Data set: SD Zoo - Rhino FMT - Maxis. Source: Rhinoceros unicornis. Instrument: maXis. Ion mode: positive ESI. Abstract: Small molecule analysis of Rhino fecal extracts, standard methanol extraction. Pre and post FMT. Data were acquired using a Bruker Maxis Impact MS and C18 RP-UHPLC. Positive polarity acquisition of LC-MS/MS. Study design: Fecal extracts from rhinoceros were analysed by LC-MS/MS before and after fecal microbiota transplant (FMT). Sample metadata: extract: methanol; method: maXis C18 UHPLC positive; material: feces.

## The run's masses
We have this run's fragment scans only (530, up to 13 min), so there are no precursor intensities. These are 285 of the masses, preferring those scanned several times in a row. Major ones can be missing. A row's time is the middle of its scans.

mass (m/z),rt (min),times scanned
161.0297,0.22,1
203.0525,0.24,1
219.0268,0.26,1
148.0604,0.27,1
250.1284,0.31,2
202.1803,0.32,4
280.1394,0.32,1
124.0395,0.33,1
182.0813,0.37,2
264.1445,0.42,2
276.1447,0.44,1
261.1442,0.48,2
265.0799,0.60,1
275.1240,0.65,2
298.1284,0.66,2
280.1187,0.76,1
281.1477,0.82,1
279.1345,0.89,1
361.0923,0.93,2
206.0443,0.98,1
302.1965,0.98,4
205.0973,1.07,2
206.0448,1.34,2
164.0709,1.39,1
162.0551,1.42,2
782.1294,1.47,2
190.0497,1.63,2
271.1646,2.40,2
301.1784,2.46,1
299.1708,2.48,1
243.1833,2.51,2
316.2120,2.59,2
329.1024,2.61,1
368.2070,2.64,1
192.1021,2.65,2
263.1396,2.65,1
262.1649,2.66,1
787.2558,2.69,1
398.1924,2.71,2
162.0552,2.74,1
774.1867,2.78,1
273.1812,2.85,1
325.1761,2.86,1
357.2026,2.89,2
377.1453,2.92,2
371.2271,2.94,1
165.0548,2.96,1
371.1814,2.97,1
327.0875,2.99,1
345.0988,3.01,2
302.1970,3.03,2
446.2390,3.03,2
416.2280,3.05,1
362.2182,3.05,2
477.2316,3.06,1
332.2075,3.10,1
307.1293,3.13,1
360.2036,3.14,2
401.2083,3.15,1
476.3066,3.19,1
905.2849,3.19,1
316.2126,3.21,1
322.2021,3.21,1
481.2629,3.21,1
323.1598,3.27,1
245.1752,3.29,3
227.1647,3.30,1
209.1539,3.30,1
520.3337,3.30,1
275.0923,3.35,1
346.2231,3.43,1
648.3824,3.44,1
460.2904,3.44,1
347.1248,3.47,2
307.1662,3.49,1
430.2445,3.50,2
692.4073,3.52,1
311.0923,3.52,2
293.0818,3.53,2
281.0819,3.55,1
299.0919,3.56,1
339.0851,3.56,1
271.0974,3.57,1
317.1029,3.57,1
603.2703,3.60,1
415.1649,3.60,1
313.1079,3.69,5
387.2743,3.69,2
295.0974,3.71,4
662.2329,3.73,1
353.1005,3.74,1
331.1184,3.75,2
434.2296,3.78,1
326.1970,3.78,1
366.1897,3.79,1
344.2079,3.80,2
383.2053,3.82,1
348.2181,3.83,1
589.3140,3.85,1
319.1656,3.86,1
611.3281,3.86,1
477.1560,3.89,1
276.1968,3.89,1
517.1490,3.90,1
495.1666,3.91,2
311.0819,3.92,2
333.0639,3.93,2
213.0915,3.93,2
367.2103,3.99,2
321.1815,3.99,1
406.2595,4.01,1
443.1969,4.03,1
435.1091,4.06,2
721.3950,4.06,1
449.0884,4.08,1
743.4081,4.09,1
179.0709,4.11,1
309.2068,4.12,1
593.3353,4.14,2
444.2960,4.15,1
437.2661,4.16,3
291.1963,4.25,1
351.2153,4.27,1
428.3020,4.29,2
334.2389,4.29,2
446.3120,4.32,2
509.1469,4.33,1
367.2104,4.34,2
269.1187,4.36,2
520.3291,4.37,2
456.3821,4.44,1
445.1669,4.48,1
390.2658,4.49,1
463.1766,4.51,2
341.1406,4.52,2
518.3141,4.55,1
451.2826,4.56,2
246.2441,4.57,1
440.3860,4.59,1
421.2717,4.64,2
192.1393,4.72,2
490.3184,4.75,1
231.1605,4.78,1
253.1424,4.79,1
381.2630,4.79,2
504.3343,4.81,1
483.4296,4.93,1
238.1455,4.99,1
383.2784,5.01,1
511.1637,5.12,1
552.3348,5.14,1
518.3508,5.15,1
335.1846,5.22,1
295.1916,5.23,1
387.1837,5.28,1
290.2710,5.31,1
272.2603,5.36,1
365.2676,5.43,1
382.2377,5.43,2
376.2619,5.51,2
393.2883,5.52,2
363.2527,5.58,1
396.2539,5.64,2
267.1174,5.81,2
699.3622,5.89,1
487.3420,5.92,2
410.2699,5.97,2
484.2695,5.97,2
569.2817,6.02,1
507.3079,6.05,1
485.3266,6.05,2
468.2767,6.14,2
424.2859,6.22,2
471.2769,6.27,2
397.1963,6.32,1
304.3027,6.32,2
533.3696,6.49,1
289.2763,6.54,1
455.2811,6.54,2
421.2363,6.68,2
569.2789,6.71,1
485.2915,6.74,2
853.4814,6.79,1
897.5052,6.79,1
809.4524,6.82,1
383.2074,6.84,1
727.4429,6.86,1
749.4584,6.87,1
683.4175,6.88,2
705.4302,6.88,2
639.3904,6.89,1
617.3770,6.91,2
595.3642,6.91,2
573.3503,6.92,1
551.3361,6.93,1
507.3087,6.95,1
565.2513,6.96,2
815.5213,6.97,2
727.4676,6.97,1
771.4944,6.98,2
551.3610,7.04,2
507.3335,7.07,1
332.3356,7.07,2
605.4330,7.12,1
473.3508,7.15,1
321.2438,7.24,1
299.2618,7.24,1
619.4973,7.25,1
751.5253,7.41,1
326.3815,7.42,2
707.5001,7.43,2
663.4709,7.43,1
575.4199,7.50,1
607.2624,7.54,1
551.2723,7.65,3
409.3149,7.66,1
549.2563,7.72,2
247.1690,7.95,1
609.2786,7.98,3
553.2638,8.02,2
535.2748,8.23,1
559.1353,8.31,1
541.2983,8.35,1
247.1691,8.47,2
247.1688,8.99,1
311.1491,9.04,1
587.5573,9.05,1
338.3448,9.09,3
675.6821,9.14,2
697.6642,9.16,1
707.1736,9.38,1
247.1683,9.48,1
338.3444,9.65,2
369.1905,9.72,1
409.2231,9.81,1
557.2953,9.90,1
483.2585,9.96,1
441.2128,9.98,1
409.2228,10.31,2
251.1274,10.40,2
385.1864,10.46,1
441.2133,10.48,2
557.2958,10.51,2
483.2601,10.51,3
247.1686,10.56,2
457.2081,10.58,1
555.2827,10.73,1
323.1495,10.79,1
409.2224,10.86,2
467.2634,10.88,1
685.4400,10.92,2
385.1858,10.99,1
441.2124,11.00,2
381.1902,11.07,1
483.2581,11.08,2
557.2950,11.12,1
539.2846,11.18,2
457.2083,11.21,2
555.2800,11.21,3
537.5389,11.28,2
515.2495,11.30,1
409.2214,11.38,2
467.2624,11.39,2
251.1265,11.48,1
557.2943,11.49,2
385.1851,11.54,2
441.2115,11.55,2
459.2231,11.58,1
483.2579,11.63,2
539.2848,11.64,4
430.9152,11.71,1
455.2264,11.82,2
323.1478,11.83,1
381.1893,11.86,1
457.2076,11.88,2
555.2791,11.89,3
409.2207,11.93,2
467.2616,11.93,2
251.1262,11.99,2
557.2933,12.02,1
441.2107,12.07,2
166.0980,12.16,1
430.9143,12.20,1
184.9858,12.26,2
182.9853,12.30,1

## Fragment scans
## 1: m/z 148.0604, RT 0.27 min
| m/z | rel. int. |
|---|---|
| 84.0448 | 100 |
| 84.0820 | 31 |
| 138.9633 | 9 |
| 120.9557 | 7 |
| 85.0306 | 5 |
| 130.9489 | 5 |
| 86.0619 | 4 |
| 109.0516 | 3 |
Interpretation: Best structure, with high confidence: glutamic acid, NC(CCC(=O)O)C(=O)O (C5H9NO4, [M+H]+). Likely class: Carboxylic acids and derivatives.
Ranked candidates for C5H9NO4 [M+H]+: 0.96 glutamic acid, NC(CCC(=O)O)C(=O)O; 0.04 not listed
Peak formulas, by exact mass: 84.0448 = C4H6NO+ (CH2O2 + H2O lost)

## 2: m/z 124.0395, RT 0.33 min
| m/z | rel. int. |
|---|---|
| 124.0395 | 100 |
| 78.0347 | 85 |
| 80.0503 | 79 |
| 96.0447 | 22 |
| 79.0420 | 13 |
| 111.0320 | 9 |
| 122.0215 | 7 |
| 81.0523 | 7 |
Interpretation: Likely nicotinic acid, O=C(O)c1cccnc1 (C6H5NO2, [M+H]+).
Ranked candidates for C6H5NO2 [M+H]+: 0.89 nicotinic acid, O=C(O)c1cccnc1; 0.11 not listed
Peak formulas, by exact mass: 124.0395 = precursor; 96.0447 = C5H6NO+ (CO lost); 80.0503 = C5H6N+ (CO2 lost); 78.0347 = C5H4N+ (CH2O2 lost)

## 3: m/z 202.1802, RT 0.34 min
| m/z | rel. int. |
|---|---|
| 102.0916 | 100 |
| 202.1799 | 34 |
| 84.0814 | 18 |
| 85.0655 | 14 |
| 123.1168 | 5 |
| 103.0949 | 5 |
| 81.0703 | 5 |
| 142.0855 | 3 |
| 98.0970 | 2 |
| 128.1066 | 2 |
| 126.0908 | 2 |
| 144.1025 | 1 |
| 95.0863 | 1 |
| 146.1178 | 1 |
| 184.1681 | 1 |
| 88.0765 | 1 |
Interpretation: [M+H]+, C11H23NO2, CC1(C)CC(O)CC(C)(C)N1CCO, 4-Hydroxy-1-(2-hydroxyethyl)-2,2,6,6-tetramethylpiperidine [level 2].
Peak formulas, by exact mass: 202.1799 = precursor; 146.1178 = C7H16NO2+ (C4H8 lost); 128.1066 = C7H14NO+ (C4H10O lost); 123.1168 = C9H15+; 102.0916 = C5H12NO+; 95.0863 = C7H11+; 88.0765 = C4H10NO+; 85.0655 = C5H9O+; 84.0814 = C5H10N+ tetrahydropyridinium (piperidine type); 81.0703 = C6H9+

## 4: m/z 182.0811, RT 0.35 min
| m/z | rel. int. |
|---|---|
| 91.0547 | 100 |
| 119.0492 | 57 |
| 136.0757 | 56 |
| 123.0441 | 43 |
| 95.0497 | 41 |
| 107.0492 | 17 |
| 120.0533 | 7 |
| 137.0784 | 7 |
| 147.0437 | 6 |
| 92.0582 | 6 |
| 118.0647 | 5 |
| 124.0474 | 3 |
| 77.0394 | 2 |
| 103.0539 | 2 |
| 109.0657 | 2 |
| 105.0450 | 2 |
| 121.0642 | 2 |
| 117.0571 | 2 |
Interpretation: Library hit: Tyrosine; C9H11NO3; [M+H]+; NC(Cc1ccc(O)cc1)C(=O)O.
Peak formulas, by exact mass: 147.0437 = C9H7O2+ (H2O + NH3 lost); 136.0757 = C8H10NO+ tyrosine immonium; 123.0441 = C7H7O2+ (C2H5NO lost); 121.0642 = C8H9O+ (CH3NO2 lost); 119.0492 = C8H7O+ (CH5NO2 lost); 118.0647 = C8H8N+ (CH2O2 + H2O lost); 109.0657 = C7H9O+ (*Cc1ccc(O)cc1); 107.0492 = C7H7O+ hydroxybenzyl; 103.0539 = C8H7+ (CH5NO3 lost); 95.0497 = C6H7O+ (*c1ccc(O)cc1); 91.0547 = C7H7+ benzyl/tropylium; 77.0394 = C6H5+ phenyl

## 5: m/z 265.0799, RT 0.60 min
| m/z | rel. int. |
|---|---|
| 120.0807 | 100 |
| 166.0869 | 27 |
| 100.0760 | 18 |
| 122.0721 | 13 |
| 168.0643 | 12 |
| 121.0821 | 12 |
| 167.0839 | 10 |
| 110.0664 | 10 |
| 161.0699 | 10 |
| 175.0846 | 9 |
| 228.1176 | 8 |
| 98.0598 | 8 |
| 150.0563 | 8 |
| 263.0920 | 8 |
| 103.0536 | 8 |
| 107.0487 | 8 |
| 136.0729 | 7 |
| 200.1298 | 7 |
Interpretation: Tentatively 5-Methyl-3-deoxyuridine, Cc1cn(C2OC(CO)CC2O)c(=O)[nH]c1=O or a related isomer (C10H14N2O5, [M+Na]+). This ion alone may not settle the call.
Peak formulas, by exact mass: 175.0846 = C8H12N2NaO+ (C2H2O4 lost); 168.0643 = C6H11NNaO3+ (C4H3NO2 lost); 166.0869 = C9H12NO2+ (CH2NNaO3 lost); 161.0699 = C7H10N2NaO+; 150.0563 = C8H8NO2+; 136.0729 = C6H11NNaO+; 120.0807 = C8H10N+; 107.0487 = C7H7O+; 103.0536 = C8H7+; 100.0760 = C5H10NO+; 98.0598 = C5H8NO+

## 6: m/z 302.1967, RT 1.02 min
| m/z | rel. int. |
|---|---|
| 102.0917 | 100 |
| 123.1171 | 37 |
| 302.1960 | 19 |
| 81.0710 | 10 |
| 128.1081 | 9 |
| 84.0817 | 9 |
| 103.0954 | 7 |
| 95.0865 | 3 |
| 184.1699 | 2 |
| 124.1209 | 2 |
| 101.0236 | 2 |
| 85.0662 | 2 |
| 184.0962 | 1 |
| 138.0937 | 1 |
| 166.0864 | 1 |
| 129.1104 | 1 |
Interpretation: [M+H]+ of C15H27NO5; best candidate, uncertain: CC1(C)CC(OC(=O)CCC(=O)O)CC(C)(C)N1CCO.
Ranked candidates for C15H27NO5 [M+H]+: 0.66 CC1(C)CC(OC(=O)CCC(=O)O)CC(C)(C)N1CCO; 0.05 CC1(C)CC(O)CC(C)(C)N1CCOC(=O)CCC(=O)O; 0.04 CCON1C(C)(C)CC(OC(=O)CCC(=O)O)CC1(C)C; 0.03 CC(O)N1C(C)(C)CC(OC(=O)CCC(=O)O)CC1(C)C; 0.22 not listed
Peak formulas, by exact mass: 302.1960 = precursor; 128.1081 = C7H14NO+; 123.1171 = C9H15+; 102.0917 = C5H12NO+; 84.0817 = C5H10N+; 81.0710 = C6H9+

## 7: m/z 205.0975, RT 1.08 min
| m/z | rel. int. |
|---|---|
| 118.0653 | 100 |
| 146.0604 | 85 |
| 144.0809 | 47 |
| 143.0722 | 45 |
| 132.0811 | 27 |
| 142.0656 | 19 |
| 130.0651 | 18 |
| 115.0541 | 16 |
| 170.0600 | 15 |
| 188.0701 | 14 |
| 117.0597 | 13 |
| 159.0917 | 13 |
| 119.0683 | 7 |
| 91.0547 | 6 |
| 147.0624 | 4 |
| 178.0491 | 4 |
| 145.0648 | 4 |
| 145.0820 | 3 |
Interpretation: [M+H]+ of Tryptophan (C11H12N2O2); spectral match. NC(Cc1c[nH]c2ccccc12)C(=O)O.
Peak formulas, by exact mass: 188.0701 = C11H10NO2+ (NH3 lost); 170.0600 = C11H8NO+ (H2O + NH3 lost); 159.0917 = C10H11N2+ tryptophan immonium; 146.0604 = C9H8NO+ (C2H5NO lost); 144.0809 = C10H10N+ (CH3NO2 lost); 142.0656 = C10H8N+ (CH5NO2 lost); 132.0811 = C9H10N+ (*Cc1c[nH]c2ccccc12); 130.0651 = C9H8N+ indolylmethyl (quinolinium); 118.0653 = C8H8N+ (*c1c[nH]c2ccccc12); 115.0541 = C9H7+ (C2H6N2O2 lost); 91.0547 = C7H7+

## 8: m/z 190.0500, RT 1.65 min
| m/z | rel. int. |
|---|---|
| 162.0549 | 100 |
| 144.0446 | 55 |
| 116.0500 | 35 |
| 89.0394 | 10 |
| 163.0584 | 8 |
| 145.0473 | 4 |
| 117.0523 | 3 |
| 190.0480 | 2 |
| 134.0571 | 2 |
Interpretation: Kynurenic acid, C10H7NO3, [M+H]+, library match (level 2). SMILES O=C(O)c1cc(=O)c2ccccc2[nH]1 Could also be 1-oxo-1,2-dihydroisoquinoline-3-carboxylic acid (O=C(O)c1cc2ccccc2c(=O)[nH]1). Belongs to Organoheterocyclic compounds > Quinolines and derivatives.
Peak formulas, by exact mass: 162.0549 = C9H8NO2+ (CO lost); 144.0446 = C9H6NO+ (CH2O2 lost); 116.0500 = C8H6N+ (C2H2O3 lost); 89.0394 = C7H5+

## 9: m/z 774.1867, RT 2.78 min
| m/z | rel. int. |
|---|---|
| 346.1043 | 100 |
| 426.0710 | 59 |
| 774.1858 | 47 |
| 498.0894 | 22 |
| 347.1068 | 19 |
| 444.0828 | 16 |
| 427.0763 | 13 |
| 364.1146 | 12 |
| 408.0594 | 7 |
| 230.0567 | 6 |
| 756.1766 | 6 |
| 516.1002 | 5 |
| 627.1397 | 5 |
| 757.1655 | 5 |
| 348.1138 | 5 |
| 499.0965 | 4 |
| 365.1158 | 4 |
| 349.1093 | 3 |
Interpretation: [M+H]+ of C29H36N5O18P; best candidate, uncertain: CC(OP(=O)(O)OCC(O)C(O)C(O)Cn1c2cc(=O)ccc-2cc2c(O)nc(O)nc21)C(=O)NC(CCC(=O)NC(CCC(=O)O)C(=O)O)C(=O)O. Likely class: Carboxylic acids and derivatives.
Ranked candidates for C29H36N5O18P [M+H]+: 0.56 CC(OP(=O)(O)OCC(O)C(O)C(O)Cn1c2cc(=O)ccc-2cc2c(O)nc(O)nc21)C(=O)NC(CCC(=O)NC(CCC(=O)O)C(=O)O)C(=O)O; 0.44 not listed
Peak formulas, by exact mass: 774.1858 = precursor; 757.1655 = C29H34N4O18P+ (NH3 lost); 756.1766 = C29H35N5O17P+ (H2O lost)

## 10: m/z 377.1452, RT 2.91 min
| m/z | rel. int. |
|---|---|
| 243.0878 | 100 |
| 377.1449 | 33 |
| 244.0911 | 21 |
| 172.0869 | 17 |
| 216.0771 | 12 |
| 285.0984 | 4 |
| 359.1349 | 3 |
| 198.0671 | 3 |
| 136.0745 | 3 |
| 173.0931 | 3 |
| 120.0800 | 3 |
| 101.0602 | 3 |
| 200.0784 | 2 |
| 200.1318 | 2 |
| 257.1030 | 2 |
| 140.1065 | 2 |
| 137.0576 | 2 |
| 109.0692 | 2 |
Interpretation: Best structure, with high confidence: Riboflavin, Cc1cc2nc3c(=O)[nH]c(=O)nc-3n(CC(O)C(O)C(O)CO)c2cc1C (C17H20N4O6, [M+H]+).
Ranked candidates for C17H20N4O6 [M+H]+: 0.92 Riboflavin, Cc1cc2nc3c(=O)[nH]c(=O)nc-3n(CC(O)C(O)C(O)CO)c2cc1C; 0.08 not listed
Peak formulas, by exact mass: 377.1449 = precursor; 216.0771 = C11H10N3O2+; 172.0869 = C10H10N3+

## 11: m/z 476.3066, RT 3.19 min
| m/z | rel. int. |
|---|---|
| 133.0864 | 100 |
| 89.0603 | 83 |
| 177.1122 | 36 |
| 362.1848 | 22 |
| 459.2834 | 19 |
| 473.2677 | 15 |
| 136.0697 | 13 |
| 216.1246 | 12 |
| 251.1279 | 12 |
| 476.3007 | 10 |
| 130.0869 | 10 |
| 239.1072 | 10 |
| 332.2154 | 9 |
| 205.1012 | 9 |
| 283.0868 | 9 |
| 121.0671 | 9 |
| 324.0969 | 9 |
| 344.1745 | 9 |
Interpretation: Likely decaethylene glycol, OCCOCCOCCOCCOCCOCCOCCOCCOCCOCCO (C20H42O11, [M+NH4]+).
Ranked candidates for C20H42O11 [M+NH4]+: 0.83 decaethylene glycol, OCCOCCOCCOCCOCCOCCOCCOCCOCCOCCO; 0.17 not listed
Peak formulas, by exact mass: 459.2834 = C20H43O11+ (NH3 lost); 251.1279 = C14H19O4+; 239.1072 = C16H15O2+; 216.1246 = C10H18NO4+; 205.1012 = C16H13+; 177.1122 = C8H17O4+ (*CCOCCOCCOCCO); 133.0864 = C6H13O3+ (*CCOCCOCCO); 89.0603 = C4H9O2+ (*CCOCCO)

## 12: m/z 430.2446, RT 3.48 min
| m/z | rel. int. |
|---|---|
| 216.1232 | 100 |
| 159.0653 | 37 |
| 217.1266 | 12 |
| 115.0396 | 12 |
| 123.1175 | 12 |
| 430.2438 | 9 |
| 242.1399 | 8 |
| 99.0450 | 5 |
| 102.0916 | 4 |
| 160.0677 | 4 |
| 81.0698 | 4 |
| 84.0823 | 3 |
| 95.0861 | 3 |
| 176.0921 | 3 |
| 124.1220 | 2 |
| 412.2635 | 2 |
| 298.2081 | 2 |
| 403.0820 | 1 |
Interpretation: Likely COC(=O)CCC(=O)OCCN1C(C)(C)CC(OC(=O)CCC(=O)OC)CC1(C)C (C21H35NO8, [M+H]+). Likely class: Carboxylic acids and derivatives.
Ranked candidates for C21H35NO8 [M+H]+: 0.78 COC(=O)CCC(=O)OCCN1C(C)(C)CC(OC(=O)CCC(=O)OC)CC1(C)C; 0.22 not listed
Peak formulas, by exact mass: 430.2438 = precursor; 242.1399 = C12H20NO4+; 216.1232 = C10H18NO4+; 159.0653 = C7H11O4+ (*CCOC(=O)CCC(=O)OC); 123.1175 = C9H15+; 115.0396 = C5H7O3+ (*C(=O)CCC(=O)OC); 102.0916 = C5H12NO+; 99.0450 = C5H7O2+

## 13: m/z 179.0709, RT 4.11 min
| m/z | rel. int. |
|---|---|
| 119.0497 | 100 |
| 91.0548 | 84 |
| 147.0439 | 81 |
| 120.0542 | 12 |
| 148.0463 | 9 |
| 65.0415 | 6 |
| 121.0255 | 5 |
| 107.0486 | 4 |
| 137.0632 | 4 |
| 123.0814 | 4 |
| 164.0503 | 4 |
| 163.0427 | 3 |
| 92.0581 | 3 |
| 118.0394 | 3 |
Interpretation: [M+H]+ of C10H10O3; best candidate, uncertain: Methyl 4-hydroxycinnamate, COC(=O)C=Cc1ccc(O)cc1.
Ranked candidates for C10H10O3 [M+H]+: 0.68 Methyl 4-hydroxycinnamate, COC(=O)C=Cc1ccc(O)cc1; 0.32 not listed
Peak formulas, by exact mass: 147.0439 = C9H7O2+ (CH4O lost); 119.0497 = C8H7O+ (C2H4O2 lost); 91.0548 = C7H7+ (C3H4O3 lost)

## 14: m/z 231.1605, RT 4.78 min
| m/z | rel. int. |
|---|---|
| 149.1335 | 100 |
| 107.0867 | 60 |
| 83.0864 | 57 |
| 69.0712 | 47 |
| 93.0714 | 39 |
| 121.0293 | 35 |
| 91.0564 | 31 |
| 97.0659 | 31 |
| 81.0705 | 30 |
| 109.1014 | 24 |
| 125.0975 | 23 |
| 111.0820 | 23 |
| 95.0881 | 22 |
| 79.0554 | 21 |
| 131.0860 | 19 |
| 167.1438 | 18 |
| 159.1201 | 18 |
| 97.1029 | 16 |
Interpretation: Formula C12H22O4, ion [M+H]+. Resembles Dodecanedioic acid (O=C(O)CCCCCCCCCCC(=O)O) but not peak for peak; possibly an isomer. Chain isomers are possible. Belongs to Lipids and lipid-like molecules / Fatty Acyls.
Peak formulas, by exact mass: 167.1438 = C11H19O+ (CH2O2 + H2O lost); 149.1335 = C11H17+; 131.0860 = C10H11+; 125.0975 = C8H13O+; 111.0820 = C7H11O+; 109.1014 = C8H13+; 107.0867 = C8H11+; 97.0659 = C6H9O+; 93.0714 = C7H9+; 83.0864 = C6H11+; 81.0705 = C6H9+; 79.0554 = C6H7+; 69.0712 = C5H9+

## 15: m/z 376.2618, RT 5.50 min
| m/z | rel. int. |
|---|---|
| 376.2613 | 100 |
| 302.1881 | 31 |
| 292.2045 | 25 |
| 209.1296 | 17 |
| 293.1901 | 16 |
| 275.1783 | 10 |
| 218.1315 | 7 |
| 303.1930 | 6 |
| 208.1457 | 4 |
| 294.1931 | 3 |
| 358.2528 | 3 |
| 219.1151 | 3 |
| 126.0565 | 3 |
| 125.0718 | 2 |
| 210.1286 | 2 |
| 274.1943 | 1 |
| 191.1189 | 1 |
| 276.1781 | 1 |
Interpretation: Likely CC(C)(C)C(=O)Nc1cc(NC(=O)C(C)(C)C)cc(NC(=O)C(C)(C)C)c1 (C21H33N3O3, [M+H]+). Likely class: Benzene and substituted derivatives.
Ranked candidates for C21H33N3O3 [M+H]+: 0.71 CC(C)(C)C(=O)Nc1cc(NC(=O)C(C)(C)C)cc(NC(=O)C(C)(C)C)c1; 0.29 not listed
Peak formulas, by exact mass: 376.2613 = precursor; 358.2528 = C21H32N3O2+ (H2O lost); 302.1881 = C17H24N3O2+ (C4H10O lost); 275.1783 = C16H23N2O2+ (*c1cc(NC(=O)C(C)(C)C)cc(NC(=O)C(C)(C)C)c1); 219.1151 = C12H15N2O2+; 209.1296 = C11H17N2O2+; 208.1457 = C11H18N3O+; 126.0565 = C6H8NO2+; 125.0718 = C6H9N2O+

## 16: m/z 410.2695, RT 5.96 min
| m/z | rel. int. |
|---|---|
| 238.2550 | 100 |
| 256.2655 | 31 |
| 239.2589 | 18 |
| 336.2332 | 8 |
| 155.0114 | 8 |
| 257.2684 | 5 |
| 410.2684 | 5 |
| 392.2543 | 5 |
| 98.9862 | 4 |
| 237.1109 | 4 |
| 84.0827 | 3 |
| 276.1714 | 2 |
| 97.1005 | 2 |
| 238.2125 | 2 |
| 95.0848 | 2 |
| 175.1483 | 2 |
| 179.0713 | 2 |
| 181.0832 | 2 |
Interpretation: [M+H]+ of LPE O-14:1, C19H40NO6P.
Peak formulas, by exact mass: 410.2684 = precursor; 392.2543 = C19H39NO5P+ (H2O lost); 336.2332 = C16H35NO4P+ (C3H6O2 lost); 256.2655 = C16H34NO+; 238.2550 = C16H32N+; 155.0114 = C3H8O5P+

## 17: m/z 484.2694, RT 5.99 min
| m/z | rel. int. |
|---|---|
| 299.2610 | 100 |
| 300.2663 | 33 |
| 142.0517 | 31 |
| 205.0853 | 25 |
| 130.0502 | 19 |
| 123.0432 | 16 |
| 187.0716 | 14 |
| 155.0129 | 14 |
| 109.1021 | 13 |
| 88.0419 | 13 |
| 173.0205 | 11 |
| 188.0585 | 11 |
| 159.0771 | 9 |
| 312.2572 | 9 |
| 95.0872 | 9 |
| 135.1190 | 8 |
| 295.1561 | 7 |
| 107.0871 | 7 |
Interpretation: Probably LPS 15:0, C21H42NO9P, as [M+H]+.
Peak formulas, by exact mass: 299.2610 = C18H35O3+; 205.0853 = C12H13O3+; 173.0205 = C3H10O6P+; 142.0517 = C6H8NO3+; 130.0502 = C5H8NO3+; 123.0432 = C7H7O2+; 109.1021 = C8H13+; 107.0871 = C8H11+

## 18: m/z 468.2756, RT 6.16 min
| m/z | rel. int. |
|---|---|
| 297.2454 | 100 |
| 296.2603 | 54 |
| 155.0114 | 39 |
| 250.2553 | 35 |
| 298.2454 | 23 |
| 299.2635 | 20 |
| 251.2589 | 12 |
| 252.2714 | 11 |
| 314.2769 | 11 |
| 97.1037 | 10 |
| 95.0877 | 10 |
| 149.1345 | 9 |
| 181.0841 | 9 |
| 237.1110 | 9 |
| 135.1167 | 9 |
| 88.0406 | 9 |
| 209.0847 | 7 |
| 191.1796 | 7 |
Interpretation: A weak lead: LPS O-15:1, C21H42NO8P, [M+H]+.
Peak formulas, by exact mass: 297.2454 = C18H33O3+; 296.2603 = C18H34NO2+; 252.2714 = C17H34N+; 250.2553 = C17H32N+; 237.1110 = C13H17O4+; 191.1796 = C14H23+; 155.0114 = C3H8O5P+; 135.1167 = C10H15+; 88.0406 = C3H6NO2+

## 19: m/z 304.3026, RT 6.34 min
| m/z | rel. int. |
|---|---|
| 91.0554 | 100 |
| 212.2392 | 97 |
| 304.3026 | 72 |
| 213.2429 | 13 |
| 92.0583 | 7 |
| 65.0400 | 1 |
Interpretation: [M]+ of C21H38N: Benzododecinium, CCCCCCCCCCCC[N+](C)(C)Cc1ccccc1, or an isomer much like it. Likely class: Benzene and substituted derivatives.
Peak formulas, by exact mass: 304.3026 = precursor; 212.2392 = C14H30N+ (C7H8 lost); 91.0554 = C7H7+

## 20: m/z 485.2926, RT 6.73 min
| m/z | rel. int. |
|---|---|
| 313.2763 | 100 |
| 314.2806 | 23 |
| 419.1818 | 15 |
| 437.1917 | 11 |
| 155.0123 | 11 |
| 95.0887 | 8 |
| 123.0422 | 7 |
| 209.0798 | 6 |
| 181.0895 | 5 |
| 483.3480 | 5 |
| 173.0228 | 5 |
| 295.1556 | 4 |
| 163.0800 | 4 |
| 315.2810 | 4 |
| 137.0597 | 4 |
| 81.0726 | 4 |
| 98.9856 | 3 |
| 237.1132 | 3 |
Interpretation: Probably LPG 16:0, C22H45O9P, as [M+H]+.
Peak formulas, by exact mass: 313.2763 = C19H37O3+

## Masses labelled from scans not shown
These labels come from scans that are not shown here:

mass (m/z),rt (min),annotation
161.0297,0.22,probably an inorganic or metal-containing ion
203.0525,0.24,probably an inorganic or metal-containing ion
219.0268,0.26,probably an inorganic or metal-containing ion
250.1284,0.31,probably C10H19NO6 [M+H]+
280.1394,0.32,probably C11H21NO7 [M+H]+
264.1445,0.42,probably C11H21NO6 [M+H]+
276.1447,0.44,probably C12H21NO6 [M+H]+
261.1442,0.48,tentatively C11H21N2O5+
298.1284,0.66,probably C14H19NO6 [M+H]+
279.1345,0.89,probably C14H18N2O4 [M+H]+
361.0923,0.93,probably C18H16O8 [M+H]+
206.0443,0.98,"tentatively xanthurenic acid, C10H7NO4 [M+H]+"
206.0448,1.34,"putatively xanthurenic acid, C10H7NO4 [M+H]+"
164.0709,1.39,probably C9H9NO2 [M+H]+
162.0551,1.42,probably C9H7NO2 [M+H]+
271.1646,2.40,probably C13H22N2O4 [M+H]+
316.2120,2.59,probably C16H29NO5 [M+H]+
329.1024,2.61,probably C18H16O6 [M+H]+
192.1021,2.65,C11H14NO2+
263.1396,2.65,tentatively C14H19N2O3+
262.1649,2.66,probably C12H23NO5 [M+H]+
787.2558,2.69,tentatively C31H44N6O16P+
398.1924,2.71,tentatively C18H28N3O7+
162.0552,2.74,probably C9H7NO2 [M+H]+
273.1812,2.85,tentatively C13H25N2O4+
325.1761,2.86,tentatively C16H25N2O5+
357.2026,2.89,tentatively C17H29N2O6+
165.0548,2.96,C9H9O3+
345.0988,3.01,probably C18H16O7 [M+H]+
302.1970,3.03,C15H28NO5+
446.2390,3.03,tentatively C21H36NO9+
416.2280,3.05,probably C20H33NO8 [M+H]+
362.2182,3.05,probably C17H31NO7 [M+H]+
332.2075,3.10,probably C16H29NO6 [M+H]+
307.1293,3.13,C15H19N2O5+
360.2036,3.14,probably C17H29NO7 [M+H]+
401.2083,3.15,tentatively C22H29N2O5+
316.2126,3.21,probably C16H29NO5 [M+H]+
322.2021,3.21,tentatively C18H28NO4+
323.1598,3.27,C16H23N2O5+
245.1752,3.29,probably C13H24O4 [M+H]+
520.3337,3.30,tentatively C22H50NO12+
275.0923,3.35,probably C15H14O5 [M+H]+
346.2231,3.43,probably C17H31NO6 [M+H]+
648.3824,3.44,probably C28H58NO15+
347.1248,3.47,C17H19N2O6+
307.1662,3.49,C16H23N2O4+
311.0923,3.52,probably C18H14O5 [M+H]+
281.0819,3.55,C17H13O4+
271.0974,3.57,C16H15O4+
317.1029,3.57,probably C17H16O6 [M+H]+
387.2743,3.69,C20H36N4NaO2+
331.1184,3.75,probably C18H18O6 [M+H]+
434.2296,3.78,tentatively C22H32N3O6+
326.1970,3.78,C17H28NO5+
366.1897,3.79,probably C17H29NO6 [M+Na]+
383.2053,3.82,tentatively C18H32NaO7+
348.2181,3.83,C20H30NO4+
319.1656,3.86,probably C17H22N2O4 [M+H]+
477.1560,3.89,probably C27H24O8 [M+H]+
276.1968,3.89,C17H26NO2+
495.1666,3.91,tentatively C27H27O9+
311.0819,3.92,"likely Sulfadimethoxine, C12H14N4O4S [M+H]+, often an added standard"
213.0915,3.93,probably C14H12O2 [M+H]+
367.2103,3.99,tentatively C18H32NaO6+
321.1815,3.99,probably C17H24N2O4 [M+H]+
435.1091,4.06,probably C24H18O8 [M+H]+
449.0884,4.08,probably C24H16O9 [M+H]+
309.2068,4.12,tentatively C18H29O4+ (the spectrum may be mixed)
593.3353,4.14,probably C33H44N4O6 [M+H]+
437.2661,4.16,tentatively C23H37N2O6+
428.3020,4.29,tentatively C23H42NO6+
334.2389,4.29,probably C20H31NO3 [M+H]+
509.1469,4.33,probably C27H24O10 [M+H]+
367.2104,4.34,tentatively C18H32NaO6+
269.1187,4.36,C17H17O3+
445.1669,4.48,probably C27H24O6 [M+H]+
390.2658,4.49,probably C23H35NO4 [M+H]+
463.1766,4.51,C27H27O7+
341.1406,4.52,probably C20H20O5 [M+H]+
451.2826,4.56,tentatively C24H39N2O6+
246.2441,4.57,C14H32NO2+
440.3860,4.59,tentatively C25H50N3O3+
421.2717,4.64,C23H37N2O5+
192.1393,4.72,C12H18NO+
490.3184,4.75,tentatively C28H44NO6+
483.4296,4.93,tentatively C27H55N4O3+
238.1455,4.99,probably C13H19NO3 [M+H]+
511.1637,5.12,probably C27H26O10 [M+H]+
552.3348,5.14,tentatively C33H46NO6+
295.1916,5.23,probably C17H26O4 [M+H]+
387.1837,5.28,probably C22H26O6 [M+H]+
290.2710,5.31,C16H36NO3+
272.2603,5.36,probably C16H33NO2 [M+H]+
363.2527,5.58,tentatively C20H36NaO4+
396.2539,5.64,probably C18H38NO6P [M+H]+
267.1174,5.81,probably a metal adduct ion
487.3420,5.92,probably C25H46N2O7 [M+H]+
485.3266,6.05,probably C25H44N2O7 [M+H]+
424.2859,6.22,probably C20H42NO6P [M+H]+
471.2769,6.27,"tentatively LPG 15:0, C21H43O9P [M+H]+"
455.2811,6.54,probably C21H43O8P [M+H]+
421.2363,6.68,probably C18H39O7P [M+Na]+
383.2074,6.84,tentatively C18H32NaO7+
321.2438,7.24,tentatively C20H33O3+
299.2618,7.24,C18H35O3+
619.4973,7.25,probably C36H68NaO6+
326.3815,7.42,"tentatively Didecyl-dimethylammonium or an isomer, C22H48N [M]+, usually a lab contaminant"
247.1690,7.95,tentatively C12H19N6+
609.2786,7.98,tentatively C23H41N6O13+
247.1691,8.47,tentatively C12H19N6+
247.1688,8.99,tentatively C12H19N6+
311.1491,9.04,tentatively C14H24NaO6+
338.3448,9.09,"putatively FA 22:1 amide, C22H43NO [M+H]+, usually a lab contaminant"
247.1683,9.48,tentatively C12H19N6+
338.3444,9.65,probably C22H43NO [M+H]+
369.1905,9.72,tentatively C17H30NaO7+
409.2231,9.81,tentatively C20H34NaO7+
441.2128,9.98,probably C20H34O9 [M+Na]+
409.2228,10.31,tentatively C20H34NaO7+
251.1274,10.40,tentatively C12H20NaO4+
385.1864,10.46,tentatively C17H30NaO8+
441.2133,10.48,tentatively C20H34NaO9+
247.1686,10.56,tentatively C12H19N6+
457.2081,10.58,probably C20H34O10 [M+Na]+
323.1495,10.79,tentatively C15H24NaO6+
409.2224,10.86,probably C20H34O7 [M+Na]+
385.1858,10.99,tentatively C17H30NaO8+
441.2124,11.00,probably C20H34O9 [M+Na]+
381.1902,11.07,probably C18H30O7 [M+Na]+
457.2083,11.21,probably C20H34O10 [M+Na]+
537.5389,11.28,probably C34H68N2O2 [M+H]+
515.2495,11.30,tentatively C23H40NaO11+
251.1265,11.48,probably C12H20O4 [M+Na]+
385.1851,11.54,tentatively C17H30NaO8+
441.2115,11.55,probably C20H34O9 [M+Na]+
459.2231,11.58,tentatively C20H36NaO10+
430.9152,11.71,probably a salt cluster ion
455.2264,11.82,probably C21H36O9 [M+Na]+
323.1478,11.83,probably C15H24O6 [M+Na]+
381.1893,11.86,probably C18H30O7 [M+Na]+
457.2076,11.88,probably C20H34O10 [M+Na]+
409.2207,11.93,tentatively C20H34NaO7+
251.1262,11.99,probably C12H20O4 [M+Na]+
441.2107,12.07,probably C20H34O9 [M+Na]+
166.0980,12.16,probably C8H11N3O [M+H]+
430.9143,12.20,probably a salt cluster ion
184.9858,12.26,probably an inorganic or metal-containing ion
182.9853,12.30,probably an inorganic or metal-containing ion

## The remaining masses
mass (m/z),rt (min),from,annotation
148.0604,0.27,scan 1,"glutamic acid, C5H9NO4 [M+H]+"
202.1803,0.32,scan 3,"putatively 4-Hydroxy-1-(2-hydroxyethyl)-2,2,6,6-tetramethylpiperidine, C11H23NO2 [M+H]+, usually a lab contaminant"
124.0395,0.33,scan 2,"likely nicotinic acid, C6H5NO2 [M+H]+"
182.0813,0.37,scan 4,"putatively Tyrosine, C9H11NO3 [M+H]+"
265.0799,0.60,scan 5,"tentatively 5-Methyl-3-deoxyuridine or an isomer, C10H14N2O5 [M+Na]+"
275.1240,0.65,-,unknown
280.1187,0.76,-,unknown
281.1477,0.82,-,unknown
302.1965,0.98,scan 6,"tentatively CC1(C)CC(OC(=O)CCC(=O)O)CC(C)(C)N1CCO, C15H27NO5 [M+H]+, usually a lab contaminant"
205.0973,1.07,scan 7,"putatively Tryptophan, C11H12N2O2 [M+H]+"
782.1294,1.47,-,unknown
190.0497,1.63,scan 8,"putatively Kynurenic acid or an isomer, C10H7NO3 [M+H]+"
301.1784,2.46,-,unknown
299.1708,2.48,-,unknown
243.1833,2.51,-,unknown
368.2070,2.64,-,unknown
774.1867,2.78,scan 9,"tentatively CC(OP(=O)(O)OCC(O)C(O)C(O)Cn1c2cc(=O)ccc-2cc2c(O)nc(O)nc21)C(=O)NC(CCC(=O)NC(CCC(=O)O)C(=O)O)C(=O)O, C29H36N5O18P [M+H]+"
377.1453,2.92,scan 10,"Riboflavin, C17H20N4O6 [M+H]+"
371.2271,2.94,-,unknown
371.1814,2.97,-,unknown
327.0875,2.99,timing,probably [M+H-H2O]+ of the molecule that gives 345.0988 (C18H16O7)
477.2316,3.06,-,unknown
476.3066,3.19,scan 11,"likely decaethylene glycol, C20H42O11 [M+NH4]+, usually a lab contaminant"
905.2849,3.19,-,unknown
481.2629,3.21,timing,"probably [M+Na]+ of the molecule that gives 476.3066 (likely decaethylene glycol), usually a lab contaminant"
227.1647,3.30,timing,probably [M+H-H2O]+ of the molecule that gives 245.1752 (C13H24O4)
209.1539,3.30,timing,probably [M+H-2H2O]+ of the molecule that gives 245.1752 (C13H24O4)
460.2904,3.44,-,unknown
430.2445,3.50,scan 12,"likely COC(=O)CCC(=O)OCCN1C(C)(C)CC(OC(=O)CCC(=O)OC)CC1(C)C, C21H35NO8 [M+H]+, usually a lab contaminant"
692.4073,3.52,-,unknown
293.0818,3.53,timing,probably [M+H-H2O]+ of the molecule that gives 311.0923 (C18H14O5)
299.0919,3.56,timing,probably [M+H-H2O]+ of the molecule that gives 317.1029 (C17H16O6)
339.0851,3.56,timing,probably [M+Na]+ of the molecule that gives 317.1029 (C17H16O6)
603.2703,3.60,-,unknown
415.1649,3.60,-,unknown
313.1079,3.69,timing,probably [M+H-H2O]+ of the molecule that gives 331.1184 (C18H18O6)
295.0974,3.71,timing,probably [M+H-2H2O]+ of the molecule that gives 331.1184 (C18H18O6)
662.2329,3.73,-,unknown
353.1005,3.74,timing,probably [M+Na]+ of the molecule that gives 331.1184 (C18H18O6)
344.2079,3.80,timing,probably [M+H]+ of the molecule that gives 366.1897 (C17H29NO6)
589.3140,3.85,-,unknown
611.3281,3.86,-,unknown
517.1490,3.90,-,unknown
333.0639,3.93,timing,"probably [M+Na]+ of the molecule that gives 311.0819 (likely Sulfadimethoxine), often an added standard"
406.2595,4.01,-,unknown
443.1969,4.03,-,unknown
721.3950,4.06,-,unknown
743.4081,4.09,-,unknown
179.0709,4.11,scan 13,"tentatively Methyl 4-hydroxycinnamate, C10H10O3 [M+H]+"
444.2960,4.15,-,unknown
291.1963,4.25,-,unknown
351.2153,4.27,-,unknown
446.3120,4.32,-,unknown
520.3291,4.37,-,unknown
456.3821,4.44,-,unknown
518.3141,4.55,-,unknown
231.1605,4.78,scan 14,"tentatively Dodecanedioic acid or an isomer, C12H22O4 [M+H]+"
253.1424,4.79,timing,probably [M+Na]+ of the molecule that gives 231.1605 (tentatively Dodecanedioic acid or an isomer)
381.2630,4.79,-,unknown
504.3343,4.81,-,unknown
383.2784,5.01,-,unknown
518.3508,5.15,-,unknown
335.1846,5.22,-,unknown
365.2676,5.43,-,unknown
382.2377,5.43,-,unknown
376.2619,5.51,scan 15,"likely CC(C)(C)C(=O)Nc1cc(NC(=O)C(C)(C)C)cc(NC(=O)C(C)(C)C)c1, C21H33N3O3 [M+H]+, usually a lab contaminant"
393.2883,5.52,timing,"probably [M+NH4]+ of the molecule that gives 376.2619 (C21H33N3O3), usually a lab contaminant"
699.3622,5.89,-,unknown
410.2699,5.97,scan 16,"LPE O-14:1, C19H40NO6P [M+H]+"
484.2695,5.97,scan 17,"likely LPS 15:0, C21H42NO9P [M+H]+"
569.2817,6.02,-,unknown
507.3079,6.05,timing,probably [M+Na]+ of the molecule that gives 485.3266 (C25H44N2O7)
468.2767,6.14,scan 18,"tentatively LPS O-15:1, C21H42NO8P [M+H]+"
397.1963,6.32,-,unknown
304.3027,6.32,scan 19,"Benzododecinium or an isomer, C21H38N [M]+, usually a lab contaminant"
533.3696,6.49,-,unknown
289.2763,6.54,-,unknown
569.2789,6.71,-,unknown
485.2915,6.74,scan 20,"likely LPG 16:0, C22H45O9P [M+H]+"
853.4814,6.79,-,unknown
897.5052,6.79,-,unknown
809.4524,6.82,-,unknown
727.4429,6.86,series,"likely an ethoxylated polymer, in a series with steps of C2H4O"
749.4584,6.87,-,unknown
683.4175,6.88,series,"likely an ethoxylated polymer, in a series with steps of C2H4O"
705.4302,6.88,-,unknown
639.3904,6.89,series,"likely an ethoxylated polymer, in a series with steps of C2H4O"
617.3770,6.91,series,"likely an ethoxylated polymer, in a series with steps of C2H4O"
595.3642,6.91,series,"likely an ethoxylated polymer, in a series with steps of C2H4O"
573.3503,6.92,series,"likely an ethoxylated polymer, in a series with steps of C2H4O"
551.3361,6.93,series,"likely an ethoxylated polymer, in a series with steps of C2H4O"
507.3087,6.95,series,"likely an ethoxylated polymer, in a series with steps of C2H4O"
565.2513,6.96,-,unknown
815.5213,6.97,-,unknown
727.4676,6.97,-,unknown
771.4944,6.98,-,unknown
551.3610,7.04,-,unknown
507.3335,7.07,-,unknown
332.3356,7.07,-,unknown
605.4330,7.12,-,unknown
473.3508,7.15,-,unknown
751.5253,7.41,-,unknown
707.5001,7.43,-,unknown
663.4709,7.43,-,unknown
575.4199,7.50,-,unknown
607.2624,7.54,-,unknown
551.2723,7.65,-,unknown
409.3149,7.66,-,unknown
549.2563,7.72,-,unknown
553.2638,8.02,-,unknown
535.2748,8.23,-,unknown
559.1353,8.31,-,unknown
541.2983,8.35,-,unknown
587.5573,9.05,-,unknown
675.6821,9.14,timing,"probably [2M+H]+ of the molecule that gives 338.3448 (putatively FA 22:1 amide), usually a lab contaminant"
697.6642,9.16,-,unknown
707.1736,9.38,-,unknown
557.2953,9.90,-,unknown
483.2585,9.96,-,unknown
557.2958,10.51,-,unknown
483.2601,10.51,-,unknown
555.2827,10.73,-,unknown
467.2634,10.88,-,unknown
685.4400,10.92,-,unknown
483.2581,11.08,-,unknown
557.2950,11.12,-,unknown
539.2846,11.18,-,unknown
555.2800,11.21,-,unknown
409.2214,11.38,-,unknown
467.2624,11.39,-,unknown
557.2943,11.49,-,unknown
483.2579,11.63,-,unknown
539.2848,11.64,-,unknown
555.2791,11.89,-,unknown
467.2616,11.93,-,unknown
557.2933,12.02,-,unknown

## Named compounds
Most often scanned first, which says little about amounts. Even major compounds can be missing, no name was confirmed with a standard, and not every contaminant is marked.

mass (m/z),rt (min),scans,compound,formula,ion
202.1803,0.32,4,"putatively 4-Hydroxy-1-(2-hydroxyethyl)-2,2,6,6-tetramethylpiperidine, usually a lab contaminant",C11H23NO2,[M+H]+
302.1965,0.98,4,"tentatively CC1(C)CC(OC(=O)CCC(=O)O)CC(C)(C)N1CCO, usually a lab contaminant",C15H27NO5,[M+H]+
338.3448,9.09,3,"putatively FA 22:1 amide, usually a lab contaminant",C22H43NO,[M+H]+
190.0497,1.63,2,putatively Kynurenic acid or an isomer,C10H7NO3,[M+H]+
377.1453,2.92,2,Riboflavin,C17H20N4O6,[M+H]+
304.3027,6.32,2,"Benzododecinium or an isomer, usually a lab contaminant",C21H38N,[M]+
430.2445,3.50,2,"likely COC(=O)CCC(=O)OCCN1C(C)(C)CC(OC(=O)CCC(=O)OC)CC1(C)C, usually a lab contaminant",C21H35NO8,[M+H]+
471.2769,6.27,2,tentatively LPG 15:0,C21H43O9P,[M+H]+
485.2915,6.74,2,likely LPG 16:0,C22H45O9P,[M+H]+
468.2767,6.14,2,tentatively LPS O-15:1,C21H42NO8P,[M+H]+
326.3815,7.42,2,"tentatively Didecyl-dimethylammonium or an isomer, usually a lab contaminant",C22H48N,[M]+
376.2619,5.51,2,"likely CC(C)(C)C(=O)Nc1cc(NC(=O)C(C)(C)C)cc(NC(=O)C(C)(C)C)c1, usually a lab contaminant",C21H33N3O3,[M+H]+
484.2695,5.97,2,likely LPS 15:0,C21H42NO9P,[M+H]+
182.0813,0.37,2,putatively Tyrosine,C9H11NO3,[M+H]+
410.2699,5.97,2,LPE O-14:1,C19H40NO6P,[M+H]+
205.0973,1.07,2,putatively Tryptophan,C11H12N2O2,[M+H]+
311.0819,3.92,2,"likely Sulfadimethoxine, often an added standard",C12H14N4O4S,[M+H]+
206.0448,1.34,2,putatively xanthurenic acid,C10H7NO4,[M+H]+
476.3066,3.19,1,"likely decaethylene glycol, usually a lab contaminant",C20H42O11,[M+NH4]+
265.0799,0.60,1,tentatively 5-Methyl-3-deoxyuridine or an isomer,C10H14N2O5,[M+Na]+
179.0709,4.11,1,tentatively Methyl 4-hydroxycinnamate,C10H10O3,[M+H]+
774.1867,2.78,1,tentatively CC(OP(=O)(O)OCC(O)C(O)C(O)Cn1c2cc(=O)ccc-2cc2c(O)nc(O)nc21)C(=O)NC(CCC(=O)NC(CCC(=O)O)C(=O)O)C(=O)O,C29H36N5O18P,[M+H]+
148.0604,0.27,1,glutamic acid,C5H9NO4,[M+H]+
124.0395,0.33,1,likely nicotinic acid,C6H5NO2,[M+H]+
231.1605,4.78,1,tentatively Dodecanedioic acid or an isomer,C12H22O4,[M+H]+